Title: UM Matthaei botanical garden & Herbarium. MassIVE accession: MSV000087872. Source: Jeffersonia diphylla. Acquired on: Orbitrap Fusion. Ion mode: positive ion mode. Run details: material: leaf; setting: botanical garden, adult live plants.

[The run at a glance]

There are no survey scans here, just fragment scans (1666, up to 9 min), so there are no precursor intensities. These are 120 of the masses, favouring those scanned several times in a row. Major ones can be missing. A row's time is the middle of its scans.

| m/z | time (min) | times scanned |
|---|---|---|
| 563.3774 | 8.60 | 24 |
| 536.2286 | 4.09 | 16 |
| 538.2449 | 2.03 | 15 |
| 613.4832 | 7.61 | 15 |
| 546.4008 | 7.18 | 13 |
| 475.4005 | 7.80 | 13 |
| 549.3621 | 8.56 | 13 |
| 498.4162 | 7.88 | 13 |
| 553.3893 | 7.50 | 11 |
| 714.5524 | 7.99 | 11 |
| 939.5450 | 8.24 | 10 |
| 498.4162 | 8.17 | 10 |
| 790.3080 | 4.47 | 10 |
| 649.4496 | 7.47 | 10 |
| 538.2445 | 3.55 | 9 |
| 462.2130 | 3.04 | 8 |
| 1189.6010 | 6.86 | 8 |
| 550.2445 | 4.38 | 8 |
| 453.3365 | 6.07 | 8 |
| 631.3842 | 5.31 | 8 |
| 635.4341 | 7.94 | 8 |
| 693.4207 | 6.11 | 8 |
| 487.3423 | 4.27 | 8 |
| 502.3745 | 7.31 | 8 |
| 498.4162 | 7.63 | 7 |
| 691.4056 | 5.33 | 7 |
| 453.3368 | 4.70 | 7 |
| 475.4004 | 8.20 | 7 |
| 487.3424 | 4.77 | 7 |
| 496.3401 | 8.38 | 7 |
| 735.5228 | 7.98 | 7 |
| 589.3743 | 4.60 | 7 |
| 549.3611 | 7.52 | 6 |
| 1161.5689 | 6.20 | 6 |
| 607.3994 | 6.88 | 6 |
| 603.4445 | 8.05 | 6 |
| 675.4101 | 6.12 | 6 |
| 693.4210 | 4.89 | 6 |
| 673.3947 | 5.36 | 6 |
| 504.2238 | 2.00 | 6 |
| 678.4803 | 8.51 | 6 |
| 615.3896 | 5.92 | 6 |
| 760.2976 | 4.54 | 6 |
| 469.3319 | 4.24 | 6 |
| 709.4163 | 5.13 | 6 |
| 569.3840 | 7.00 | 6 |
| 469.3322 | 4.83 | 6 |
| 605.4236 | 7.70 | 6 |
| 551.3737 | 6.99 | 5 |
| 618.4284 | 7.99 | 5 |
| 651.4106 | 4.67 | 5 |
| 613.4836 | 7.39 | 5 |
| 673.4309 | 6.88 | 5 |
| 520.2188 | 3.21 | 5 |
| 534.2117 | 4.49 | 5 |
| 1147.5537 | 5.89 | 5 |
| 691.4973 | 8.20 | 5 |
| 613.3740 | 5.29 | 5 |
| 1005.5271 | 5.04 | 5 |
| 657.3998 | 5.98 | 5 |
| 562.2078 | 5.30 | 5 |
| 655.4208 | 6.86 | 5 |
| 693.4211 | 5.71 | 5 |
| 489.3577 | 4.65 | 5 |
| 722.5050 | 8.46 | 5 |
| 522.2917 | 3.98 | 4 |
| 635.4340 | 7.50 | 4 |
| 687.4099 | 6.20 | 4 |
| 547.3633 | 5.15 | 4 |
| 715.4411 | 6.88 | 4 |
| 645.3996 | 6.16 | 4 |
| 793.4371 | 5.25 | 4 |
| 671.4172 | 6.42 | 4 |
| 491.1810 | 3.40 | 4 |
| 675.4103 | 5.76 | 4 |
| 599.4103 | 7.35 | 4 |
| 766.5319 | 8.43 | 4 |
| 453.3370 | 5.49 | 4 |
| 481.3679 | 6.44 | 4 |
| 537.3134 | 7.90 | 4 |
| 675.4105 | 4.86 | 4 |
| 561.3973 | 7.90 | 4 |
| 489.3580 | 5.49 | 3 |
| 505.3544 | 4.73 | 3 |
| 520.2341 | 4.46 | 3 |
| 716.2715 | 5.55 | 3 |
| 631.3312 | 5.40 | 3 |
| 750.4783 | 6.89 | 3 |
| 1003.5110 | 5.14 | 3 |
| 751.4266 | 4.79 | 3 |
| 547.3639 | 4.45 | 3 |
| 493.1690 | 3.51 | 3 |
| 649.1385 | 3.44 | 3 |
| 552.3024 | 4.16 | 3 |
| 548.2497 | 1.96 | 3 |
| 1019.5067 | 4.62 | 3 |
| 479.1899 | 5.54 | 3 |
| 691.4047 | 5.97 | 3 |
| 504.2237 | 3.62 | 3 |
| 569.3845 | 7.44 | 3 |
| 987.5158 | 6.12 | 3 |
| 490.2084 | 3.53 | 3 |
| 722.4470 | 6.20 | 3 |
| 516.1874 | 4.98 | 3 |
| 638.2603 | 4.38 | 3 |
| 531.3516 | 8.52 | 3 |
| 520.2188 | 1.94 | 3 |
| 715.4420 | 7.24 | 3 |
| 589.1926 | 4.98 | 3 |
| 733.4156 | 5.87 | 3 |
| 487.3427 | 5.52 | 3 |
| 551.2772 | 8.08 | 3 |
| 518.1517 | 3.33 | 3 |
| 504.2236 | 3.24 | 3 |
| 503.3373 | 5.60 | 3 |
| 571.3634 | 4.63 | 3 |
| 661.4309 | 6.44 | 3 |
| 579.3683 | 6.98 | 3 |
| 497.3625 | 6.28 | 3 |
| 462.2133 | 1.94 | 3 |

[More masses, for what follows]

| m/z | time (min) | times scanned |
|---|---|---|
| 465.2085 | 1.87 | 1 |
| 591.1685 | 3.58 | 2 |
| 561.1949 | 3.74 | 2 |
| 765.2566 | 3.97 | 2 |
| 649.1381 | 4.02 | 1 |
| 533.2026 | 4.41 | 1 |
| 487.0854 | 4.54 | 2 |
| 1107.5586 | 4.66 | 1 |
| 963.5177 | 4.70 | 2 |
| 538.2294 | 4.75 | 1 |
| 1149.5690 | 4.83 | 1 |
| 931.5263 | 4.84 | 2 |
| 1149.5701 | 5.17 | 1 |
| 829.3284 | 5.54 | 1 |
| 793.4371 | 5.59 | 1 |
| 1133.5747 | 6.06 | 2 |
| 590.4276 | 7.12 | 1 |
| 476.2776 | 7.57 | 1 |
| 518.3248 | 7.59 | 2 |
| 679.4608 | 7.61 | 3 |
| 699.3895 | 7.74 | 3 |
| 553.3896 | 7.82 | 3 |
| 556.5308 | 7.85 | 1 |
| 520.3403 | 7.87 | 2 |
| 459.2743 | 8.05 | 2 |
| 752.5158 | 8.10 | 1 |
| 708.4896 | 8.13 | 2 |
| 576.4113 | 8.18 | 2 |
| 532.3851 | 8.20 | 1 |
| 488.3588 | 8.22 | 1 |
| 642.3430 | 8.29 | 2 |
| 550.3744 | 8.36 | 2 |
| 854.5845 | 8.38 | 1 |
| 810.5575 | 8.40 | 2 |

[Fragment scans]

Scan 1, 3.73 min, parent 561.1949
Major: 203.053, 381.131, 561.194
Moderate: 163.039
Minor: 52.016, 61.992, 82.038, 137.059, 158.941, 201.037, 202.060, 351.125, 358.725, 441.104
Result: [M+Na]+ of C26H34O12; probably Tanegoside (Not validated), COc1cc(C2OCC(C(OC3OC(CO)C(O)C(O)C3O)c3ccc(O)c(OC)c3)C2CO)ccc1O or a near isomer. (p = 0.83). Likely class: Lignan glycosides.
Peaks:
- 561.194 C26H34NaO12+ (precursor)
- 381.131 C20H22NaO6+
- 203.053 C6H12NaO6+
- 201.037 C6H10NaO6+
- 163.039 C9H7O3+
- 137.059 C8H9O2+
Candidates for C26H34O12 [M+Na]+, with the chance of each:
- Tanegoside (Not validated), COc1cc(C2OCC(C(OC3OC(CO)C(O)C(O)C3O)c3ccc(O)c(OC)c3)C2CO)ccc1O (18%)
- something else (82%)

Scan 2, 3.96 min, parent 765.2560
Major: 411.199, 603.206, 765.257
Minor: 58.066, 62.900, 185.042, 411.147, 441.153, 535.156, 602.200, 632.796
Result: [M+Na]+ of C34H46O18; a weak lead is Eleutheroside E, COc1cc(C2OCC3C(c4cc(OC)c(OC5OC(CO)C(O)C(O)C5O)c(OC)c4)OCC23)cc(OC)c1OC1OC(CO)C(O)C(O)C1O or something close to it. (p = 0.68).
Peaks:
- 765.257 C34H46NaO18+ (precursor)
- 603.206 C28H36NaO13+
- 441.153 C22H26NaO8+
- 411.199 C19H32NaO8+
- 411.147 C14H28NaO12+
- 185.042 C6H10NaO5+

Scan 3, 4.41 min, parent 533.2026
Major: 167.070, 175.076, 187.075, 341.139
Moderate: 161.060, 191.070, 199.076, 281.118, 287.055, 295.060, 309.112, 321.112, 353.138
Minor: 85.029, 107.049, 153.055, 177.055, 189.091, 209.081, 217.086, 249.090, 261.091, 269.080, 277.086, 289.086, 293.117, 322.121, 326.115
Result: [M+H-H2O]+ of C27H34O12; a weak lead is COc1cc(C2Oc3c(OC)cc(C=CCO)cc3C2COC2OC(CO)C(O)C(O)C2O)cc(OC)c1O or something close to it. (p = 0.51).
Peaks:
- 353.138 C21H21O5+
- 341.139 C20H21O5+
- 321.112 C20H17O4+
- 309.112 C19H17O4+
- 295.060 C17H11O5+
- 289.086 C19H13O3+
- 287.055 C15H11O6+
- 281.118 C18H17O3+
- 209.081 C11H13O4+
- 199.076 C13H11O2+
- 191.070 C11H11O3+
- 187.075 C12H11O2+
- 175.076 C11H11O2+
- 167.070 C9H11O3+
- 161.060 C10H9O2+
- 107.049 C7H7O+

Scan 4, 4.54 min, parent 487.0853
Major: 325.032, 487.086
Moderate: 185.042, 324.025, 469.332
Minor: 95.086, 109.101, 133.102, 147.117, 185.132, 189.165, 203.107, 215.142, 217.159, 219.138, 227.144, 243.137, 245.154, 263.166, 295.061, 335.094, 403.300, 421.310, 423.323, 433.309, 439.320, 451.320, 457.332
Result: [M+Na]+ of C21H20O12; probably Myricitrin, CC1OC(Oc2c(-c3cc(O)c(O)c(O)c3)oc3cc(O)cc(O)c3c2=O)C(O)C(O)C1O or a near isomer. This scan alone may not settle the call. (p = 0.85).
Peaks:
- 487.086 C21H20NaO12+ (precursor)
- 325.032 C15H10NaO7+
- 324.025 C15H9NaO7+•
- 295.061 C17H11O5+
- 203.107 C13H15O2+
- 185.132 C14H17+
- 185.042 C6H10NaO5+
- 109.101 C8H13+
- 95.086 C7H11+
Candidates for C21H20O12 [M+Na]+, with the chance of each:
- Myricitrin, CC1OC(Oc2c(-c3cc(O)c(O)c(O)c3)oc3cc(O)cc(O)c3c2=O)C(O)C(O)C1O (37%)
- something else (63%)

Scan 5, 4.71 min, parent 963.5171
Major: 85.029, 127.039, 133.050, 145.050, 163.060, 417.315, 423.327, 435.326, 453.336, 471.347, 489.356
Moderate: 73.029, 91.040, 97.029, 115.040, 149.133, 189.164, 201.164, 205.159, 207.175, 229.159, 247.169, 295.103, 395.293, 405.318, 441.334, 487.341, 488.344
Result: [M+H]+ of C47H78O20; a weak lead is CC1(C)CC2C3=CCC4C5(C)CCC(OC6OC(COC7OCC(O)C(O)C7O)C(O)C(O)C6OC6OC(CO)C(O)C(O)C6O)C(C)(C)C5CCC4(C)C3(C)C(O)C(O)C2(CO)C(O)C1O or something close to it. (p = 0.51).
Peaks:
- 489.356 C30H49O5+
- 488.344 C37H44+•
- 487.341 C30H47O5+
- 471.347 C30H47O4+
- 453.336 C30H45O3+
- 435.326 C30H43O2+
- 423.327 C29H43O2+
- 417.315 C30H41O+
- 405.318 C29H41O+
- 395.293 C27H39O2+
- 295.103 C11H19O9+
- 247.169 C16H23O2+
- 229.159 C16H21O+
- 207.175 C14H23O+
- 163.060 C6H11O5+
- 145.050 C6H9O4+
- 133.050 C5H9O4+
- 127.039 C6H7O3+
- 115.040 C5H7O3+
- 97.029 C5H5O2+
- 91.040 C3H7O3+
- 85.029 C4H5O2+
- 73.029 C3H5O2+

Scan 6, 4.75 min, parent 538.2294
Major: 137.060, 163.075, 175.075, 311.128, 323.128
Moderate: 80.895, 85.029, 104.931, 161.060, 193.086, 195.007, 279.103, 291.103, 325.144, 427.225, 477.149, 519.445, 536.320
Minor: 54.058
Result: [M+NH4]+ of C26H32O11; a weak lead is COc1cc(C2Oc3c(OC)cc(C=CCO)cc3C2COC2OC(CO)C(O)C(O)C2O)ccc1O or something close to it. (p = 0.51).
Peaks:
- 325.144 C20H21O4+
- 311.128 C19H19O4+
- 291.103 C19H15O3+
- 279.103 C18H15O3+
- 193.086 C11H13O3+
- 175.075 C11H11O2+
- 163.075 C10H11O2+
- 161.060 C10H9O2+
- 137.060 C8H9O2+
- 85.029 C4H5O2+

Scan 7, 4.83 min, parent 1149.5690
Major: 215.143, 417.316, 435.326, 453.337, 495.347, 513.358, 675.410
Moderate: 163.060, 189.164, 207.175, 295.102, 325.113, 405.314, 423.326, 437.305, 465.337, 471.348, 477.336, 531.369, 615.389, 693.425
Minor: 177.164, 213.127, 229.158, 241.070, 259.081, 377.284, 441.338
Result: [M+H]+ of C55H88O25; a weak lead is CC(=O)OC1CC2(C)C(=CCC3C4(C)CCC(OC5OC(C(=O)O)C(O)C(OC6OCC(O)C(O)C6OC6OC(CO)C(O)C(O)C6O)C5OC5OC(CO)C(O)C(O)C5O)C(C)(C)C4CCC32C)C2CC(C)(C)CC(O)C12CO or something close to it. (p = 0.51).
Peaks:
- 675.410 C38H59O10+
- 513.358 C32H49O5+
- 495.347 C32H47O4+
- 477.336 C32H45O3+
- 471.348 C30H47O4+
- 465.337 C31H45O3+
- 453.337 C30H45O3+
- 437.305 C29H41O3+
- 435.326 C30H43O2+
- 423.326 C29H43O2+
- 417.316 C30H41O+
- 405.314 C29H41O+
- 325.113 C12H21O10+
- 295.102 C11H19O9+
- 259.081 C11H15O7+
- 229.158 C16H21O+
- 215.143 C15H19O+
- 213.127 C15H17O+
- 207.175 C14H23O+
- 177.164 C13H21+
- 163.060 C6H11O5+

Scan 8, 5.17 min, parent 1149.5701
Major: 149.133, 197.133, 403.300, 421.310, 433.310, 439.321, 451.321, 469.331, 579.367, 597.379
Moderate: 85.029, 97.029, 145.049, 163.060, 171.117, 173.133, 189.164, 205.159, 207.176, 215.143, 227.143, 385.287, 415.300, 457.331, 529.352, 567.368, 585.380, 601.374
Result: [M+H]+ of C55H88O25; a weak lead is CC(=O)OC1CC(C)(C)CC2C3=CCC4C5(C)CCC(OC6OC(C(=O)O)C(O)C(OC7OCC(O)C(O)C7OC7OC(CO)C(O)C(O)C7O)C6OC6OC(CO)C(O)C(O)C6O)C(C)(C)C5CCC4(C)C3(C)CC(O)C12CO or something close to it. (p = 0.50).
Peaks:
- 469.331 C30H45O4+
- 457.331 C29H45O4+
- 451.321 C30H43O3+
- 439.321 C29H43O3+
- 433.310 C30H41O2+
- 421.310 C29H41O2+
- 415.300 C30H39O+
- 403.300 C29H39O+
- 227.143 C16H19O+
- 215.143 C15H19O+
- 207.176 C14H23O+
- 197.133 C15H17+
- 171.117 C13H15+
- 163.060 C6H11O5+
- 145.049 C6H9O4+
- 97.029 C5H5O2+
- 85.029 C4H5O2+

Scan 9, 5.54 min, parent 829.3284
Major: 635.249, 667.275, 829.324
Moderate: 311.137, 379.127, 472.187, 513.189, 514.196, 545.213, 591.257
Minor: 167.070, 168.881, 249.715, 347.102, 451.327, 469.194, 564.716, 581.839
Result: [M+Na]+ of C41H50N4O13; a weak lead is C=CC1=C(C)C(Cc2[nH]c(C3c4[nH]c(Cc5[nH]c(C=O)c(C)c5CCOC5OC(CO)C(O)C(O)C5O)c(C)c4C(=O)C3C(=O)OC)c(CCC(=O)O)c2C)NC1=O or something close to it. (p = 0.52). Likely class: Tetrapyrroles and derivatives.
Peaks:
- 829.324 C41H50N4NaO13+ (precursor)
- 667.275 C35H40N4NaO8+
- 311.137 C16H20N2NaO3+
Candidates for C41H50N4O13 [M+Na]+, with the chance of each:
- C=CC1=C(C)C(Cc2[nH]c(C3c4[nH]c(Cc5[nH]c(C=O)c(C)c5CCOC5OC(CO)C(O)C(O)C5O)c(C)c4C(=O)C3C(=O)OC)c(CCC(=O)O)c2C)NC1=O (33%)
- C=CC1=C(C)C(Cc2[nH]c(C3c4[nH]c(Cc5[nH]c(C=O)c(C)c5CCO)c(C)c4C(=O)C3C(=O)OC)c(CCC(=O)OC3OC(CO)C(O)C(O)C3O)c2C)NC1=O (in silico) (3%)
- something else (64%)

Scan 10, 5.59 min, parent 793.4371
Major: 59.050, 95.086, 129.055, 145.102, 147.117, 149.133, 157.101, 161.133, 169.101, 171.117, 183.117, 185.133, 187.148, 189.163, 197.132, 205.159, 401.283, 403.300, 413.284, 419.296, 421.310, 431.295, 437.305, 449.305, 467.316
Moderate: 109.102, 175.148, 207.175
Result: [M+H-H2O]+ of C42H66O15; a weak lead is CC1OC(OC2CCC3(C)C(CCC4(C)C3C=CC3=C5CC(C)(C(=O)O)CCC5(CO)C(O)CC34C)C2(C)CO)C(O)C(OC2OC(CO)C(O)C(O)C2O)C1O or something close to it. (p = 0.50).
Peaks:
- 467.316 C30H43O4+
- 449.305 C30H41O3+
- 437.305 C29H41O3+
- 431.295 C30H39O2+
- 421.310 C29H41O2+
- 419.296 C29H39O2+
- 413.284 C30H37O+
- 403.300 C29H39O+
- 401.283 C29H37O+
- 207.175 C14H23O+
- 197.132 C15H17+
- 185.133 C14H17+
- 183.117 C14H15+
- 175.148 C13H19+
- 171.117 C13H15+
- 169.101 C13H13+
- 157.101 C12H13+
- 145.102 C11H13+
- 129.055 C6H9O3+
- 109.102 C8H13+
- 95.086 C7H11+
- 59.050 C3H7O+

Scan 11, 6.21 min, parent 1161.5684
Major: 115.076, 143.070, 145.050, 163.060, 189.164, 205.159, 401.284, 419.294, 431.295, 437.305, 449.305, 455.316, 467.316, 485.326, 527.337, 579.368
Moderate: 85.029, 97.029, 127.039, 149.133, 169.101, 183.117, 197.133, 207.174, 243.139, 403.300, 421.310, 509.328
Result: [M+H]+ of C56H88O25; a weak lead is CCC(C)(OC(C)=O)C(=O)OC1C(OC(C)=O)C2(CO)C(CC1(C)C)C1=CCC3C4(C)CCC(OC5OC(C(=O)O)C(O)C(OC6OCC(O)C(O)C6O)C5OC5OC(CO)C(O)C(O)C5O)C(C)(C)C4CCC3(C)C1(C)C(O)C2O or something close to it. (p = 0.51). Likely class: Prenol lipids.
Peaks:
- 509.328 C32H45O5+
- 485.326 C30H45O5+
- 467.316 C30H43O4+
- 455.316 C29H43O4+
- 449.305 C30H41O3+
- 437.305 C29H41O3+
- 431.295 C30H39O2+
- 421.310 C29H41O2+
- 419.294 C29H39O2+
- 403.300 C29H39O+
- 401.284 C29H37O+
- 243.139 C16H19O2+
- 207.174 C14H23O+
- 197.133 C15H17+
- 183.117 C14H15+
- 169.101 C13H13+
- 163.060 C6H11O5+
- 145.050 C6H9O4+
- 143.070 C7H11O3+
- 127.039 C6H7O3+
- 115.076 C6H11O2+
- 97.029 C5H5O2+
- 85.029 C4H5O2+

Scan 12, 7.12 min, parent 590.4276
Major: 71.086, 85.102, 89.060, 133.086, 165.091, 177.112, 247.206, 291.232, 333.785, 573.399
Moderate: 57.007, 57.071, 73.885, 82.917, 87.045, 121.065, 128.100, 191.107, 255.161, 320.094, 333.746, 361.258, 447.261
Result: [M+NH4]+ of C31H56O9; a weak lead is CCCCCCCCCc1ccc(OCCOCCOCCOCCOCCOCCOCCOCCO)cc1 or something close to it. (p = 0.52).
Peaks:
- 573.399 C31H57O9+ loss of NH3
- 447.261 C22H39O9+
- 361.258 C19H37O6+
- 291.232 C19H31O2+
- 247.206 C17H27O+
- 191.107 C12H15O2+
- 165.091 C10H13O2+
- 121.065 C8H9O+
- 87.045 C4H7O2+
- 85.102 C6H13+
- 71.086 C5H11+
- 57.071 C4H9+
Candidates for C31H56O9 [M+NH4]+, with the chance of each:
- CCCCCCCCCc1ccc(OCCOCCOCCOCCOCCOCCOCCOCCO)cc1 (42%)
- CCCCCCC(C)(C)c1ccc(OCCOCCOCCOCCOCCOCCOCCOCCO)cc1 (7%)
- CCC(C)CCC(CC)c1ccc(OCCOCCOCCOCCOCCOCCOCCOCCO)cc1 (3%)
- something else (48%)

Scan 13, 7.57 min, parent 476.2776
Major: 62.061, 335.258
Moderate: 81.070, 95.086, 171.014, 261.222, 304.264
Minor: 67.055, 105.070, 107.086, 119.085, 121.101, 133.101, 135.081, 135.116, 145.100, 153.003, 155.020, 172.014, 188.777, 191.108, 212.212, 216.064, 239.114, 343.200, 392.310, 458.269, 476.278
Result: Fragments are those of a lysophosphatidylethanolamine. Mass fits LPE 18:3, C23H42NO7P, as [M+H]+. The chain is known only by its carbons and double bonds.
Peaks:
- 476.278 C23H43NO7P+ (precursor)
- 335.258 C21H35O3+
- 304.264 C20H34NO+
- 261.222 C18H29O+
- 216.064 C5H15NO6P+
- 95.086 C7H11+
- 81.070 C6H9+
- 62.061 C2H8NO+

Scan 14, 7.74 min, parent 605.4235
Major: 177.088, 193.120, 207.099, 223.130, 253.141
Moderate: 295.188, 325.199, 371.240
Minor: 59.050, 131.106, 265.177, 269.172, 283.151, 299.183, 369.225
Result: [M+Na]+ of C30H62O10; probably Polidocanol, CCCCCCCCCCCCOCCOCCOCCOCCOCCOCCOCCOCCOCCO or a near isomer. This ion alone may not settle the call. (p = 0.75).
Peaks:
- 371.240 C18H36NaO6+
- 269.172 C13H26NaO4+

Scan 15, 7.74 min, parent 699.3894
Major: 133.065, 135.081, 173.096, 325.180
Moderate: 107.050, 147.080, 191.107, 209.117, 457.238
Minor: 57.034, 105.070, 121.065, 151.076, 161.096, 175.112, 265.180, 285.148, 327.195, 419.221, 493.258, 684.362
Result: [M+H]+ of C43H54O8; a weak lead is CCCCOCC(O)COc1ccc(C(C)(C)c2ccc(OCC(O)COc3ccc(C(C)(C)c4ccc(OCC5CO5)cc4)cc3)cc2)cc1 or something close to it. (p = 0.52).
Peaks:
- 457.238 C30H33O4+
- 327.195 C21H27O3+
- 325.180 C21H25O3+
- 209.117 C12H17O3+
- 191.107 C12H15O2+
- 173.096 C12H13O+
- 151.076 C9H11O2+
- 147.080 C10H11O+
- 135.081 C9H11O+
- 133.065 C9H9O+
- 107.050 C7H7O+
- 105.070 C8H9+
Candidates for C43H54O8 [M+H]+, with the chance of each:
- CCCCOCC(O)COc1ccc(C(C)(C)c2ccc(OCC(O)COc3ccc(C(C)(C)c4ccc(OCC5CO5)cc4)cc3)cc2)cc1 (40%)
- CC(C)COCC(O)COc1ccc(C(C)(C)c2ccc(OCC(O)COc3ccc(C(C)(C)c4ccc(OCC5CO5)cc4)cc3)cc2)cc1 (12%)
- something else (48%)

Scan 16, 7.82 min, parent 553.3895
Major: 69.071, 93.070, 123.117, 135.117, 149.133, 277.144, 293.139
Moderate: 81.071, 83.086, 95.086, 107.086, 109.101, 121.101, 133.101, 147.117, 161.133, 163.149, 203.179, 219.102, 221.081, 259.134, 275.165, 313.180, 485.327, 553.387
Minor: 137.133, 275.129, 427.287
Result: [M+H]+ of C35H52O5; a weak lead is CC(C)=CCCC1(C)C(CC=C(C)C)CC2(CC=C(C)C)C(=O)C3=C(OC(C(C)(C)O)C3)C1(C(=O)C(C)C)C2=O or something close to it. (p = 0.50).
Peaks:
- 553.387 C35H53O5+ (precursor)
- 485.327 C30H45O5+ loss of C5H8
- 427.287 C27H39O4+
- 313.180 C20H25O3+
- 293.139 C16H21O5+
- 277.144 C16H21O4+
- 275.165 C17H23O3+
- 275.129 C16H19O4+
- 259.134 C16H19O3+
- 221.081 C12H13O4+
- 219.102 C13H15O3+
- 203.179 C15H23+
- 163.149 C12H19+
- 137.133 C10H17+
- 135.117 C10H15+
- 123.117 C9H15+
- 109.101 C8H13+
- 107.086 C8H11+
- 95.086 C7H11+
- 93.070 C7H9+
- 83.086 C6H11+
- 81.071 C6H9+
- 69.071 C5H9+

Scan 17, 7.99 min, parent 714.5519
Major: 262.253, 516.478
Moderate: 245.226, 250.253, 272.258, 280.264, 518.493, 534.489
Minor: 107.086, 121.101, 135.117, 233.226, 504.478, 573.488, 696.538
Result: A weak lead: HexCer 34:2;O3, C40H75NO9, [M+H]+. (p = 0.63).
Peaks:
- 534.489 C34H64NO3+
- 518.493 C34H64NO2+
- 516.478 C34H62NO2+
- 280.264 C18H34NO+
- 272.258 C16H34NO2+
- 262.253 C18H32N+
- 250.253 C17H32N+
- 245.226 C18H29+
- 233.226 C17H29+

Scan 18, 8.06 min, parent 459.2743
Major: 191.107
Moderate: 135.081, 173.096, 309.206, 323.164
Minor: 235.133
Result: [M+H]+ of C27H38O6, probably CCCCOCCOCC(O)COc1ccc(C(C)(C)c2ccc(OCC3CO3)cc2)cc1. (p = 0.70). Likely class: Benzene and substituted derivatives.
Peaks:
- 309.206 C18H29O4+ (*C(C)(C)c1ccc(OCC(O)COCCOCCCC)cc1)
- 191.107 C12H15O2+ (*C(C)(C)c1ccc(OCC2CO2)cc1)
- 173.096 C12H13O+
- 135.081 C9H11O+
Candidates for C27H38O6 [M+H]+, with the chance of each:
- CCCCOCCOCC(O)COc1ccc(C(C)(C)c2ccc(OCC3CO3)cc2)cc1 (70%)
- something else (30%)

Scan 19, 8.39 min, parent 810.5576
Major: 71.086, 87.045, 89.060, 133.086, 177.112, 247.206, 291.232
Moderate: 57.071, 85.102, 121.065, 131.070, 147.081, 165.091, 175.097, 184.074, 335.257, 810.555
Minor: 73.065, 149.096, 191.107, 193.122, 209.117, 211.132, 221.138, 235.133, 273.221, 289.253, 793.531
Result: [M+NH4]+ of C41H76O14; a weak lead is CCCCCCCCCc1ccc(OCCOCCOCCOCCOCCOCCOCCOCCOCCOCCOCCOCCOCCO)cc1 or something close to it. (p = 0.52).
Peaks:
- 810.555 C41H80NO14+ (precursor)
- 335.257 C21H35O3+
- 291.232 C19H31O2+
- 273.221 C19H29O+
- 247.206 C17H27O+
- 221.138 C10H21O5+
- 191.107 C12H15O2+
- 177.112 C8H17O4+
- 175.097 C8H15O4+
- 165.091 C10H13O2+
- 147.081 C10H11O+
- 131.070 C6H11O3+
- 121.065 C8H9O+
- 89.060 C4H9O2+
- 87.045 C4H7O2+
- 85.102 C6H13+
- 71.086 C5H11+
- 57.071 C4H9+
Candidates for C41H76O14 [M+NH4]+, with the chance of each:
- CCCCCCCCCc1ccc(OCCOCCOCCOCCOCCOCCOCCOCCOCCOCCOCCOCCOCCO)cc1 (23%)
- CCCCCCC(C)(C)c1ccc(OCCOCCOCCOCCOCCOCCOCCOCCOCCOCCOCCOCCOCCO)cc1 (5%)
- CCC(C)CCC(CC)c1ccc(OCCOCCOCCOCCOCCOCCOCCOCCOCCOCCOCCOCCOCCO)cc1 (5%)
- CCCCCC(C)(CC)c1ccc(OCCOCCOCCOCCOCCOCCOCCOCCOCCOCCOCCOCCOCCO)cc1 (3%)
- something else (64%)

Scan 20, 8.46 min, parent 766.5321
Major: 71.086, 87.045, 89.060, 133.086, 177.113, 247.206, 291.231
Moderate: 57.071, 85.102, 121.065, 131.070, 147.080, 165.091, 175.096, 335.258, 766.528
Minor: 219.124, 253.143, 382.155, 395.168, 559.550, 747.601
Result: [M+NH4]+ of C39H72O13; a weak lead is CCCCCCCCCc1ccc(OCCOCCOCCOCCOCCOCCOCCOCCOCCOCCOCCOCCO)cc1 or something close to it. (p = 0.53).
Peaks:
- 766.528 C39H76NO13+ (precursor)
- 335.258 C21H35O3+
- 291.231 C19H31O2+
- 253.143 C14H21O4+
- 247.206 C17H27O+
- 177.113 C8H17O4+
- 175.096 C8H15O4+
- 165.091 C10H13O2+
- 147.080 C10H11O+
- 131.070 C6H11O3+
- 121.065 C8H9O+
- 89.060 C4H9O2+
- 87.045 C4H7O2+
- 85.102 C6H13+
- 71.086 C5H11+
- 57.071 C4H9+
Candidates for C39H72O13 [M+NH4]+, with the chance of each:
- CCCCCCCCCc1ccc(OCCOCCOCCOCCOCCOCCOCCOCCOCCOCCOCCOCCO)cc1 (34%)
- CCCCCCC(C)(C)c1ccc(OCCOCCOCCOCCOCCOCCOCCOCCOCCOCCOCCOCCO)cc1 (10%)
- CCC(C)CCC(CC)c1ccc(OCCOCCOCCOCCOCCOCCOCCOCCOCCOCCOCCOCCO)cc1 (6%)
- CCCCC(CCCC)c1ccc(OCCOCCOCCOCCOCCOCCOCCOCCOCCOCCOCCOCCO)cc1 (3%)
- something else (47%)

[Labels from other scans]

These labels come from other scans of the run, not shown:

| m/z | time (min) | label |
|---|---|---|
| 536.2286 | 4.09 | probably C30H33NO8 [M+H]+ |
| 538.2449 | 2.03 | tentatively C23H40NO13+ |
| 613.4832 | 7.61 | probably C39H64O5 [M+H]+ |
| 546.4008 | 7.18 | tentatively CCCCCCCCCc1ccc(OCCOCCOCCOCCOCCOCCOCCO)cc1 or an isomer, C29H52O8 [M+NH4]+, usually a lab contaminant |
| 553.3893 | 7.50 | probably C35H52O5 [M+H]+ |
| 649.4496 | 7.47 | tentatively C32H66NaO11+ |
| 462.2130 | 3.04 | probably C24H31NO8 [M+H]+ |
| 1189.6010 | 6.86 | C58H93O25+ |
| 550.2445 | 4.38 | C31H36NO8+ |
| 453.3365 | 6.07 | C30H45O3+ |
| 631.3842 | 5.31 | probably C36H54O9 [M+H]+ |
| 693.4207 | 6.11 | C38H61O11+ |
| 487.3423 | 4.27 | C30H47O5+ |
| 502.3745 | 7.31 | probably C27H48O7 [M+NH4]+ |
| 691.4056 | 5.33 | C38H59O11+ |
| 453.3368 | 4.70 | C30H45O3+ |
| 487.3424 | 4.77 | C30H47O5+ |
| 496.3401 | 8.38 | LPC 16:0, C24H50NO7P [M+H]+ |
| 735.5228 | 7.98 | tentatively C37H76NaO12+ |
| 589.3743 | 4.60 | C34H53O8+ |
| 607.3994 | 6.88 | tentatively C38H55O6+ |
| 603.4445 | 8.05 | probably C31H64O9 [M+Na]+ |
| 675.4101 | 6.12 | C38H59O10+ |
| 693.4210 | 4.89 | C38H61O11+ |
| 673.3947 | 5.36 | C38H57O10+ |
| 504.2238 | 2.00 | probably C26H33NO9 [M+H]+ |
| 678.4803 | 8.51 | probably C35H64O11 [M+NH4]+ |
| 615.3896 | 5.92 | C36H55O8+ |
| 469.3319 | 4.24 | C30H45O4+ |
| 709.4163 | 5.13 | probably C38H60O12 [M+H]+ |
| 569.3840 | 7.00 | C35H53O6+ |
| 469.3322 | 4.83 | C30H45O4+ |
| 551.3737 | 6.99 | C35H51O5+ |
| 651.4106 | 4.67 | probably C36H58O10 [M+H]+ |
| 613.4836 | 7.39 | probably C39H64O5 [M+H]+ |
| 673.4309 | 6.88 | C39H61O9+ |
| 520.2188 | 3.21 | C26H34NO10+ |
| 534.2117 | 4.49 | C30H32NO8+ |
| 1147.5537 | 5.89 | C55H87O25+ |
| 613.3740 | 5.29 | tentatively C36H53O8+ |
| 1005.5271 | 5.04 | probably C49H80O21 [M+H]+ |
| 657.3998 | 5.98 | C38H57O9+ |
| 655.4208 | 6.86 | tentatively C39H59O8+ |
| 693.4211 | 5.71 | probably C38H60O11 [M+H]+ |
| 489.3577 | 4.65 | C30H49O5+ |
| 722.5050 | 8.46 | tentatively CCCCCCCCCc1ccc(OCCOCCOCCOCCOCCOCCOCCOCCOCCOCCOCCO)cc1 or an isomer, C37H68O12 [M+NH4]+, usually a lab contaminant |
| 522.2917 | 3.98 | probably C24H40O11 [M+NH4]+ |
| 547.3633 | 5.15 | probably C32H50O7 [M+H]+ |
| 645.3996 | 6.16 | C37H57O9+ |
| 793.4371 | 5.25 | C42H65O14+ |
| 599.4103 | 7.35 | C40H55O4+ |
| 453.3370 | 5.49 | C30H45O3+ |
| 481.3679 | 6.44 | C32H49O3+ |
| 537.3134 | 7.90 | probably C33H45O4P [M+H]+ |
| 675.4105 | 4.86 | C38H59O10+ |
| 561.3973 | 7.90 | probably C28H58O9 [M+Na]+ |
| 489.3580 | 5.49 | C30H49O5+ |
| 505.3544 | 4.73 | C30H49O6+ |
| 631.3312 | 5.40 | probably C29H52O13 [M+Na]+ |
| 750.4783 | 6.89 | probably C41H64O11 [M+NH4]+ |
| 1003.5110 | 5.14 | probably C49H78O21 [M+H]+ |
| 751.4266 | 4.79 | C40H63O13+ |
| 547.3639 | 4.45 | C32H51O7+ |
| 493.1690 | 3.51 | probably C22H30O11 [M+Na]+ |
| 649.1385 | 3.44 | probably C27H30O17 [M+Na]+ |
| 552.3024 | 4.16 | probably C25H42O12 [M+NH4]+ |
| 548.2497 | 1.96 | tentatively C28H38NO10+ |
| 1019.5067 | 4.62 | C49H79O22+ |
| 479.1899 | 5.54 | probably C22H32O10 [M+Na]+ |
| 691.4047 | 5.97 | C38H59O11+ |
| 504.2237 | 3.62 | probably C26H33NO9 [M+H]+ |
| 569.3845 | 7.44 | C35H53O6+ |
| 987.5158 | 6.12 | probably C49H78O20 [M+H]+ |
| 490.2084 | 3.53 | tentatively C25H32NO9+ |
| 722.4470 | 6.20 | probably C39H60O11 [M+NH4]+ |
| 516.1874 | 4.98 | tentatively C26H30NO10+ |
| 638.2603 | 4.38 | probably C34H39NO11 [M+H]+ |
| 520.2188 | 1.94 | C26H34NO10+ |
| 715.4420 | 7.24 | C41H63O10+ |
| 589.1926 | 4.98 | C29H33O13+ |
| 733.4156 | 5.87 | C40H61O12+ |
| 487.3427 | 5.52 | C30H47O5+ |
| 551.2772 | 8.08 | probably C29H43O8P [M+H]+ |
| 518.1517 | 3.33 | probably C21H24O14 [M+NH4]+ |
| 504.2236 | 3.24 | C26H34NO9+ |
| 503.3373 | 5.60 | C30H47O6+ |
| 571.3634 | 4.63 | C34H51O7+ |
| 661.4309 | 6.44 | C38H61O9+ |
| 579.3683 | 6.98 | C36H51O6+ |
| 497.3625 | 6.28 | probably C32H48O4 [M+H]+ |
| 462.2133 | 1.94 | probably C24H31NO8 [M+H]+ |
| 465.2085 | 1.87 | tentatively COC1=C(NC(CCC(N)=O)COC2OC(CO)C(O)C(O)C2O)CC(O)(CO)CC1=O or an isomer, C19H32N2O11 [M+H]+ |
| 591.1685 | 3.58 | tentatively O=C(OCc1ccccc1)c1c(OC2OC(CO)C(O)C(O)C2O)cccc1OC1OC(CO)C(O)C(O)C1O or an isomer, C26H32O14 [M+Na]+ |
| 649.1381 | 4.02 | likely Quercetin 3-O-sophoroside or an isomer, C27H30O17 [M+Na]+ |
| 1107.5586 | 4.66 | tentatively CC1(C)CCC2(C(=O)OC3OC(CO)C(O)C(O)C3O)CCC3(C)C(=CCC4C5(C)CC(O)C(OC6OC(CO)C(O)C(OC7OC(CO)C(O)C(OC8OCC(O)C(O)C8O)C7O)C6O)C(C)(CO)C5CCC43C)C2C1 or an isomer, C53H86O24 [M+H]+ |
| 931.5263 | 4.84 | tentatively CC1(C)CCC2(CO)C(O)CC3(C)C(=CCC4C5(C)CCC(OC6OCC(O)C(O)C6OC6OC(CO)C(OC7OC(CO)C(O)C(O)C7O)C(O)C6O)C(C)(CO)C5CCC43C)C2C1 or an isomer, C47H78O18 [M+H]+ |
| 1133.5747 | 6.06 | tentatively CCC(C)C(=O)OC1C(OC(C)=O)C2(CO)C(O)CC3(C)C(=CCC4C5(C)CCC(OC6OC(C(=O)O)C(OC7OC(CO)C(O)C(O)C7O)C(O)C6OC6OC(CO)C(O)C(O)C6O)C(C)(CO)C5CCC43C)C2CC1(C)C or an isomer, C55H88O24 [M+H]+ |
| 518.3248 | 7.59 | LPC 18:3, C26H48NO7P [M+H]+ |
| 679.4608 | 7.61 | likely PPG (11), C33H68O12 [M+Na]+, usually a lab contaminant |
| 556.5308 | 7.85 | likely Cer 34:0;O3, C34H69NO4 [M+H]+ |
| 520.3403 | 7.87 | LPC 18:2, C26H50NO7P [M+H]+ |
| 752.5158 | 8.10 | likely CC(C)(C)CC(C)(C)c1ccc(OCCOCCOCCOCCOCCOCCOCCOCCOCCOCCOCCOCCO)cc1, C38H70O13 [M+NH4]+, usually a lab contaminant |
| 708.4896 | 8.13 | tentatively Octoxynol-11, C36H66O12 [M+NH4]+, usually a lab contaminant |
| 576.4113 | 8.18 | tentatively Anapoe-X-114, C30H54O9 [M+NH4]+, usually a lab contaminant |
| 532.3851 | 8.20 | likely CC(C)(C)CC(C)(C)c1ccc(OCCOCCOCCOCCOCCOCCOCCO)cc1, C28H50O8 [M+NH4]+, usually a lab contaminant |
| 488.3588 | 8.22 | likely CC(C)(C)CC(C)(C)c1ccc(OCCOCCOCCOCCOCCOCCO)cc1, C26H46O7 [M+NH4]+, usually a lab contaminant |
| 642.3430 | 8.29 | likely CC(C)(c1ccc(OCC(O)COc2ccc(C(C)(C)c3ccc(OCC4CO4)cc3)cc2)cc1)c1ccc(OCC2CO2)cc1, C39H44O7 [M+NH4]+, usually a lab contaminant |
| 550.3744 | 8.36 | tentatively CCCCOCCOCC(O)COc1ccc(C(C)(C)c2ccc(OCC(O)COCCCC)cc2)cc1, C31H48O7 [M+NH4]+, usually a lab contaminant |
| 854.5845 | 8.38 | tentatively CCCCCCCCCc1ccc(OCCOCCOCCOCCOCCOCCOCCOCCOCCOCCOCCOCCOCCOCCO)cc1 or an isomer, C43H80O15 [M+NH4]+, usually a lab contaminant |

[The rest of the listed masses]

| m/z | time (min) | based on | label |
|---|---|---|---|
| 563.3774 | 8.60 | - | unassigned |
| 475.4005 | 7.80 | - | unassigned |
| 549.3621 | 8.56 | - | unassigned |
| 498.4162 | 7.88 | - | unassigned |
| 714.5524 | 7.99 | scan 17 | tentatively HexCer 34:2;O3, C40H75NO9 [M+H]+ |
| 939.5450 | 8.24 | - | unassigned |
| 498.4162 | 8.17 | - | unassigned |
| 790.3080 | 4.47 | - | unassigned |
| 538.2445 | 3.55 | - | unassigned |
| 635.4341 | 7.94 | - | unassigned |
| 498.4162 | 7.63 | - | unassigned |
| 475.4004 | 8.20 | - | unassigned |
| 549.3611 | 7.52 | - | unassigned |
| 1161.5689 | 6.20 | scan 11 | tentatively CCC(C)(OC(C)=O)C(=O)OC1C(OC(C)=O)C2(CO)C(CC1(C)C)C1=CCC3C4(C)CCC(OC5OC(C(=O)O)C(O)C(OC6OCC(O)C(O)C6O)C5OC5OC(CO)C(O)C(O)C5O)C(C)(C)C4CCC3(C)C1(C)C(O)C2O or an isomer, C56H88O25 [M+H]+ |
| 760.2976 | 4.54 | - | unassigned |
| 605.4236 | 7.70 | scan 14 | likely Polidocanol or an isomer, C30H62O10 [M+Na]+, usually a lab contaminant |
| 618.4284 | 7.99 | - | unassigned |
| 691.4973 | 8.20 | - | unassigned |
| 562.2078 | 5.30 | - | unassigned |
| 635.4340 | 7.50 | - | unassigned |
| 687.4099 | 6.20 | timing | probably [M+H-H2O]+ of the molecule that gives 722.4470 (C39H60O11) |
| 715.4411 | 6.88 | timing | probably [M+H-H2O]+ of the molecule that gives 750.4783 (C41H64O11) |
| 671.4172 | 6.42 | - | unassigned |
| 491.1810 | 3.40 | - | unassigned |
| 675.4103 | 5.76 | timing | probably [M+H-H2O]+ of the molecule that gives 693.4211 (C38H60O11) |
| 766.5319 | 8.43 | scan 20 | tentatively CCCCCCCCCc1ccc(OCCOCCOCCOCCOCCOCCOCCOCCOCCOCCOCCOCCO)cc1 or an isomer, C39H72O13 [M+NH4]+, usually a lab contaminant |
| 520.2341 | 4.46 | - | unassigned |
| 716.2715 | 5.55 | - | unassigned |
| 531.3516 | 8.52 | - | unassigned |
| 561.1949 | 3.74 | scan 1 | likely Tanegoside (Not validated) or an isomer, C26H34O12 [M+Na]+ |
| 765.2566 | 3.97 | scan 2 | tentatively Eleutheroside E or an isomer, C34H46O18 [M+Na]+ |
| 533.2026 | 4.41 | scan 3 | tentatively COc1cc(C2Oc3c(OC)cc(C=CCO)cc3C2COC2OC(CO)C(O)C(O)C2O)cc(OC)c1O or an isomer, C27H34O12 [M+H-H2O]+ |
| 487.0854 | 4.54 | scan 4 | likely Myricitrin or an isomer, C21H20O12 [M+Na]+ |
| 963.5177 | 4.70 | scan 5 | tentatively CC1(C)CC2C3=CCC4C5(C)CCC(OC6OC(COC7OCC(O)C(O)C7O)C(O)C(O)C6OC6OC(CO)C(O)C(O)C6O)C(C)(C)C5CCC4(C)C3(C)C(O)C(O)C2(CO)C(O)C1O or an isomer, C47H78O20 [M+H]+ |
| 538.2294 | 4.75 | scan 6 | tentatively COc1cc(C2Oc3c(OC)cc(C=CCO)cc3C2COC2OC(CO)C(O)C(O)C2O)ccc1O or an isomer, C26H32O11 [M+NH4]+ |
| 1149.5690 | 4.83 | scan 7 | tentatively CC(=O)OC1CC2(C)C(=CCC3C4(C)CCC(OC5OC(C(=O)O)C(O)C(OC6OCC(O)C(O)C6OC6OC(CO)C(O)C(O)C6O)C5OC5OC(CO)C(O)C(O)C5O)C(C)(C)C4CCC32C)C2CC(C)(C)CC(O)C12CO or an isomer, C55H88O25 [M+H]+ |
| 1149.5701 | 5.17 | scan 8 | tentatively CC(=O)OC1CC(C)(C)CC2C3=CCC4C5(C)CCC(OC6OC(C(=O)O)C(O)C(OC7OCC(O)C(O)C7OC7OC(CO)C(O)C(O)C7O)C6OC6OC(CO)C(O)C(O)C6O)C(C)(C)C5CCC4(C)C3(C)CC(O)C12CO or an isomer, C55H88O25 [M+H]+ |
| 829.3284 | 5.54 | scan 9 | tentatively C=CC1=C(C)C(Cc2[nH]c(C3c4[nH]c(Cc5[nH]c(C=O)c(C)c5CCOC5OC(CO)C(O)C(O)C5O)c(C)c4C(=O)C3C(=O)OC)c(CCC(=O)O)c2C)NC1=O or an isomer, C41H50N4O13 [M+Na]+ |
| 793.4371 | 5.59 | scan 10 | tentatively CC1OC(OC2CCC3(C)C(CCC4(C)C3C=CC3=C5CC(C)(C(=O)O)CCC5(CO)C(O)CC34C)C2(C)CO)C(O)C(OC2OC(CO)C(O)C(O)C2O)C1O or an isomer, C42H66O15 [M+H-H2O]+ |
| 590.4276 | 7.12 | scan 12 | tentatively CCCCCCCCCc1ccc(OCCOCCOCCOCCOCCOCCOCCOCCO)cc1 or an isomer, C31H56O9 [M+NH4]+, usually a lab contaminant |
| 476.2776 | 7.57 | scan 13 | LPE 18:3, C23H42NO7P [M+H]+ |
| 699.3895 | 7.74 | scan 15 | tentatively CCCCOCC(O)COc1ccc(C(C)(C)c2ccc(OCC(O)COc3ccc(C(C)(C)c4ccc(OCC5CO5)cc4)cc3)cc2)cc1 or an isomer, C43H54O8 [M+H]+ |
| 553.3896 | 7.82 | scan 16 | tentatively CC(C)=CCCC1(C)C(CC=C(C)C)CC2(CC=C(C)C)C(=O)C3=C(OC(C(C)(C)O)C3)C1(C(=O)C(C)C)C2=O or an isomer, C35H52O5 [M+H]+ |
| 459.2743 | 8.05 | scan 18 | likely CCCCOCCOCC(O)COc1ccc(C(C)(C)c2ccc(OCC3CO3)cc2)cc1, C27H38O6 [M+H]+, usually a lab contaminant |
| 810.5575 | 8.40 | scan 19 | tentatively CCCCCCCCCc1ccc(OCCOCCOCCOCCOCCOCCOCCOCCOCCOCCOCCOCCOCCO)cc1 or an isomer, C41H76O14 [M+NH4]+, usually a lab contaminant |

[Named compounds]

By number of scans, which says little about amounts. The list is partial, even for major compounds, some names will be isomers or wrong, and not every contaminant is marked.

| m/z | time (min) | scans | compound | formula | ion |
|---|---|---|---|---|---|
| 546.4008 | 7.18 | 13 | tentatively CCCCCCCCCc1ccc(OCCOCCOCCOCCOCCOCCOCCO)cc1 or an isomer, usually a lab contaminant | C29H52O8 | [M+NH4]+ |
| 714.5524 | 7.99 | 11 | tentatively HexCer 34:2;O3 | C40H75NO9 | [M+H]+ |
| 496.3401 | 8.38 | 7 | LPC 16:0 | C24H50NO7P | [M+H]+ |
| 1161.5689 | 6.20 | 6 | tentatively CCC(C)(OC(C)=O)C(=O)OC1C(OC(C)=O)C2(CO)C(CC1(C)C)C1=CCC3C4(C)CCC(OC5OC(C(=O)O)C(O)C(OC6OCC(O)C(O)C6O)C5OC5OC(CO)C(O)C(O)C5O)C(C)(C)C4CCC3(C)C1(C)C(O)C2O or an isomer | C56H88O25 | [M+H]+ |
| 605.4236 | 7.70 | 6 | likely Polidocanol or an isomer, usually a lab contaminant | C30H62O10 | [M+Na]+ |
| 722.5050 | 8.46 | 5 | tentatively CCCCCCCCCc1ccc(OCCOCCOCCOCCOCCOCCOCCOCCOCCOCCOCCO)cc1 or an isomer, usually a lab contaminant | C37H68O12 | [M+NH4]+ |
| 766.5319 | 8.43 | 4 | tentatively CCCCCCCCCc1ccc(OCCOCCOCCOCCOCCOCCOCCOCCOCCOCCOCCOCCO)cc1 or an isomer, usually a lab contaminant | C39H72O13 | [M+NH4]+ |
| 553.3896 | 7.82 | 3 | tentatively CC(C)=CCCC1(C)C(CC=C(C)C)CC2(CC=C(C)C)C(=O)C3=C(OC(C(C)(C)O)C3)C1(C(=O)C(C)C)C2=O or an isomer | C35H52O5 | [M+H]+ |
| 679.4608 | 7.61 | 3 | likely PPG (11), usually a lab contaminant | C33H68O12 | [M+Na]+ |
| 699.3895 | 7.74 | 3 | tentatively CCCCOCC(O)COc1ccc(C(C)(C)c2ccc(OCC(O)COc3ccc(C(C)(C)c4ccc(OCC5CO5)cc4)cc3)cc2)cc1 or an isomer | C43H54O8 | [M+H]+ |
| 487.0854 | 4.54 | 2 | likely Myricitrin or an isomer | C21H20O12 | [M+Na]+ |
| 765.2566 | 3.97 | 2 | tentatively Eleutheroside E or an isomer | C34H46O18 | [M+Na]+ |
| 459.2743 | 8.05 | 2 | likely CCCCOCCOCC(O)COc1ccc(C(C)(C)c2ccc(OCC3CO3)cc2)cc1, usually a lab contaminant | C27H38O6 | [M+H]+ |
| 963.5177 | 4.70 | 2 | tentatively CC1(C)CC2C3=CCC4C5(C)CCC(OC6OC(COC7OCC(O)C(O)C7O)C(O)C(O)C6OC6OC(CO)C(O)C(O)C6O)C(C)(C)C5CCC4(C)C3(C)C(O)C(O)C2(CO)C(O)C1O or an isomer | C47H78O20 | [M+H]+ |
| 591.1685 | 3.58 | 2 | tentatively O=C(OCc1ccccc1)c1c(OC2OC(CO)C(O)C(O)C2O)cccc1OC1OC(CO)C(O)C(O)C1O or an isomer | C26H32O14 | [M+Na]+ |
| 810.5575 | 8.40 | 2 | tentatively CCCCCCCCCc1ccc(OCCOCCOCCOCCOCCOCCOCCOCCOCCOCCOCCOCCOCCO)cc1 or an isomer, usually a lab contaminant | C41H76O14 | [M+NH4]+ |
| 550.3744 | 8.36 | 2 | tentatively CCCCOCCOCC(O)COc1ccc(C(C)(C)c2ccc(OCC(O)COCCCC)cc2)cc1, usually a lab contaminant | C31H48O7 | [M+NH4]+ |
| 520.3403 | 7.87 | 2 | LPC 18:2 | C26H50NO7P | [M+H]+ |
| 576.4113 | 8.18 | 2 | tentatively Anapoe-X-114, usually a lab contaminant | C30H54O9 | [M+NH4]+ |
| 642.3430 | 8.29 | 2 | likely CC(C)(c1ccc(OCC(O)COc2ccc(C(C)(C)c3ccc(OCC4CO4)cc3)cc2)cc1)c1ccc(OCC2CO2)cc1, usually a lab contaminant | C39H44O7 | [M+NH4]+ |
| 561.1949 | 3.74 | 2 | likely Tanegoside (Not validated) or an isomer | C26H34O12 | [M+Na]+ |
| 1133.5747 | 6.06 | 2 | tentatively CCC(C)C(=O)OC1C(OC(C)=O)C2(CO)C(O)CC3(C)C(=CCC4C5(C)CCC(OC6OC(C(=O)O)C(OC7OC(CO)C(O)C(O)C7O)C(O)C6OC6OC(CO)C(O)C(O)C6O)C(C)(CO)C5CCC43C)C2CC1(C)C or an isomer | C55H88O24 | [M+H]+ |
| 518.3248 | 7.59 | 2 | LPC 18:3 | C26H48NO7P | [M+H]+ |
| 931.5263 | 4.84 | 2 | tentatively CC1(C)CCC2(CO)C(O)CC3(C)C(=CCC4C5(C)CCC(OC6OCC(O)C(O)C6OC6OC(CO)C(OC7OC(CO)C(O)C(O)C7O)C(O)C6O)C(C)(CO)C5CCC43C)C2C1 or an isomer | C47H78O18 | [M+H]+ |
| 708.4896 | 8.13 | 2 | tentatively Octoxynol-11, usually a lab contaminant | C36H66O12 | [M+NH4]+ |
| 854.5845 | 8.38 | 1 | tentatively CCCCCCCCCc1ccc(OCCOCCOCCOCCOCCOCCOCCOCCOCCOCCOCCOCCOCCOCCO)cc1 or an isomer, usually a lab contaminant | C43H80O15 | [M+NH4]+ |
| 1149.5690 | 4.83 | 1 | tentatively CC(=O)OC1CC2(C)C(=CCC3C4(C)CCC(OC5OC(C(=O)O)C(O)C(OC6OCC(O)C(O)C6OC6OC(CO)C(O)C(O)C6O)C5OC5OC(CO)C(O)C(O)C5O)C(C)(C)C4CCC32C)C2CC(C)(C)CC(O)C12CO or an isomer | C55H88O25 | [M+H]+ |
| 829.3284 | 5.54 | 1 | tentatively C=CC1=C(C)C(Cc2[nH]c(C3c4[nH]c(Cc5[nH]c(C=O)c(C)c5CCOC5OC(CO)C(O)C(O)C5O)c(C)c4C(=O)C3C(=O)OC)c(CCC(=O)O)c2C)NC1=O or an isomer | C41H50N4O13 | [M+Na]+ |
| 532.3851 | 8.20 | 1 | likely CC(C)(C)CC(C)(C)c1ccc(OCCOCCOCCOCCOCCOCCOCCO)cc1, usually a lab contaminant | C28H50O8 | [M+NH4]+ |
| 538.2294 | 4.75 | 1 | tentatively COc1cc(C2Oc3c(OC)cc(C=CCO)cc3C2COC2OC(CO)C(O)C(O)C2O)ccc1O or an isomer | C26H32O11 | [M+NH4]+ |
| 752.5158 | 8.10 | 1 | likely CC(C)(C)CC(C)(C)c1ccc(OCCOCCOCCOCCOCCOCCOCCOCCOCCOCCOCCOCCO)cc1, usually a lab contaminant | C38H70O13 | [M+NH4]+ |
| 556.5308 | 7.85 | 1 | likely Cer 34:0;O3 | C34H69NO4 | [M+H]+ |
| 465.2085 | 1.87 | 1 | tentatively COC1=C(NC(CCC(N)=O)COC2OC(CO)C(O)C(O)C2O)CC(O)(CO)CC1=O or an isomer | C19H32N2O11 | [M+H]+ |
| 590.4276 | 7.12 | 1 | tentatively CCCCCCCCCc1ccc(OCCOCCOCCOCCOCCOCCOCCOCCO)cc1 or an isomer, usually a lab contaminant | C31H56O9 | [M+NH4]+ |
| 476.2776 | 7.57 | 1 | LPE 18:3 | C23H42NO7P | [M+H]+ |
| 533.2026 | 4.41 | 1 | tentatively COc1cc(C2Oc3c(OC)cc(C=CCO)cc3C2COC2OC(CO)C(O)C(O)C2O)cc(OC)c1O or an isomer | C27H34O12 | [M+H-H2O]+ |
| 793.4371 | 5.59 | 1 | tentatively CC1OC(OC2CCC3(C)C(CCC4(C)C3C=CC3=C5CC(C)(C(=O)O)CCC5(CO)C(O)CC34C)C2(C)CO)C(O)C(OC2OC(CO)C(O)C(O)C2O)C1O or an isomer | C42H66O15 | [M+H-H2O]+ |
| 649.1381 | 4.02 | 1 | likely Quercetin 3-O-sophoroside or an isomer | C27H30O17 | [M+Na]+ |
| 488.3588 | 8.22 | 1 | likely CC(C)(C)CC(C)(C)c1ccc(OCCOCCOCCOCCOCCOCCO)cc1, usually a lab contaminant | C26H46O7 | [M+NH4]+ |
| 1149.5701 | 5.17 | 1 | tentatively CC(=O)OC1CC(C)(C)CC2C3=CCC4C5(C)CCC(OC6OC(C(=O)O)C(O)C(OC7OCC(O)C(O)C7OC7OC(CO)C(O)C(O)C7O)C6OC6OC(CO)C(O)C(O)C6O)C(C)(C)C5CCC4(C)C3(C)CC(O)C12CO or an isomer | C55H88O25 | [M+H]+ |
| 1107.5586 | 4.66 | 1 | tentatively CC1(C)CCC2(C(=O)OC3OC(CO)C(O)C(O)C3O)CCC3(C)C(=CCC4C5(C)CC(O)C(OC6OC(CO)C(O)C(OC7OC(CO)C(O)C(OC8OCC(O)C(O)C8O)C7O)C6O)C(C)(CO)C5CCC43C)C2C1 or an isomer | C53H86O24 | [M+H]+ |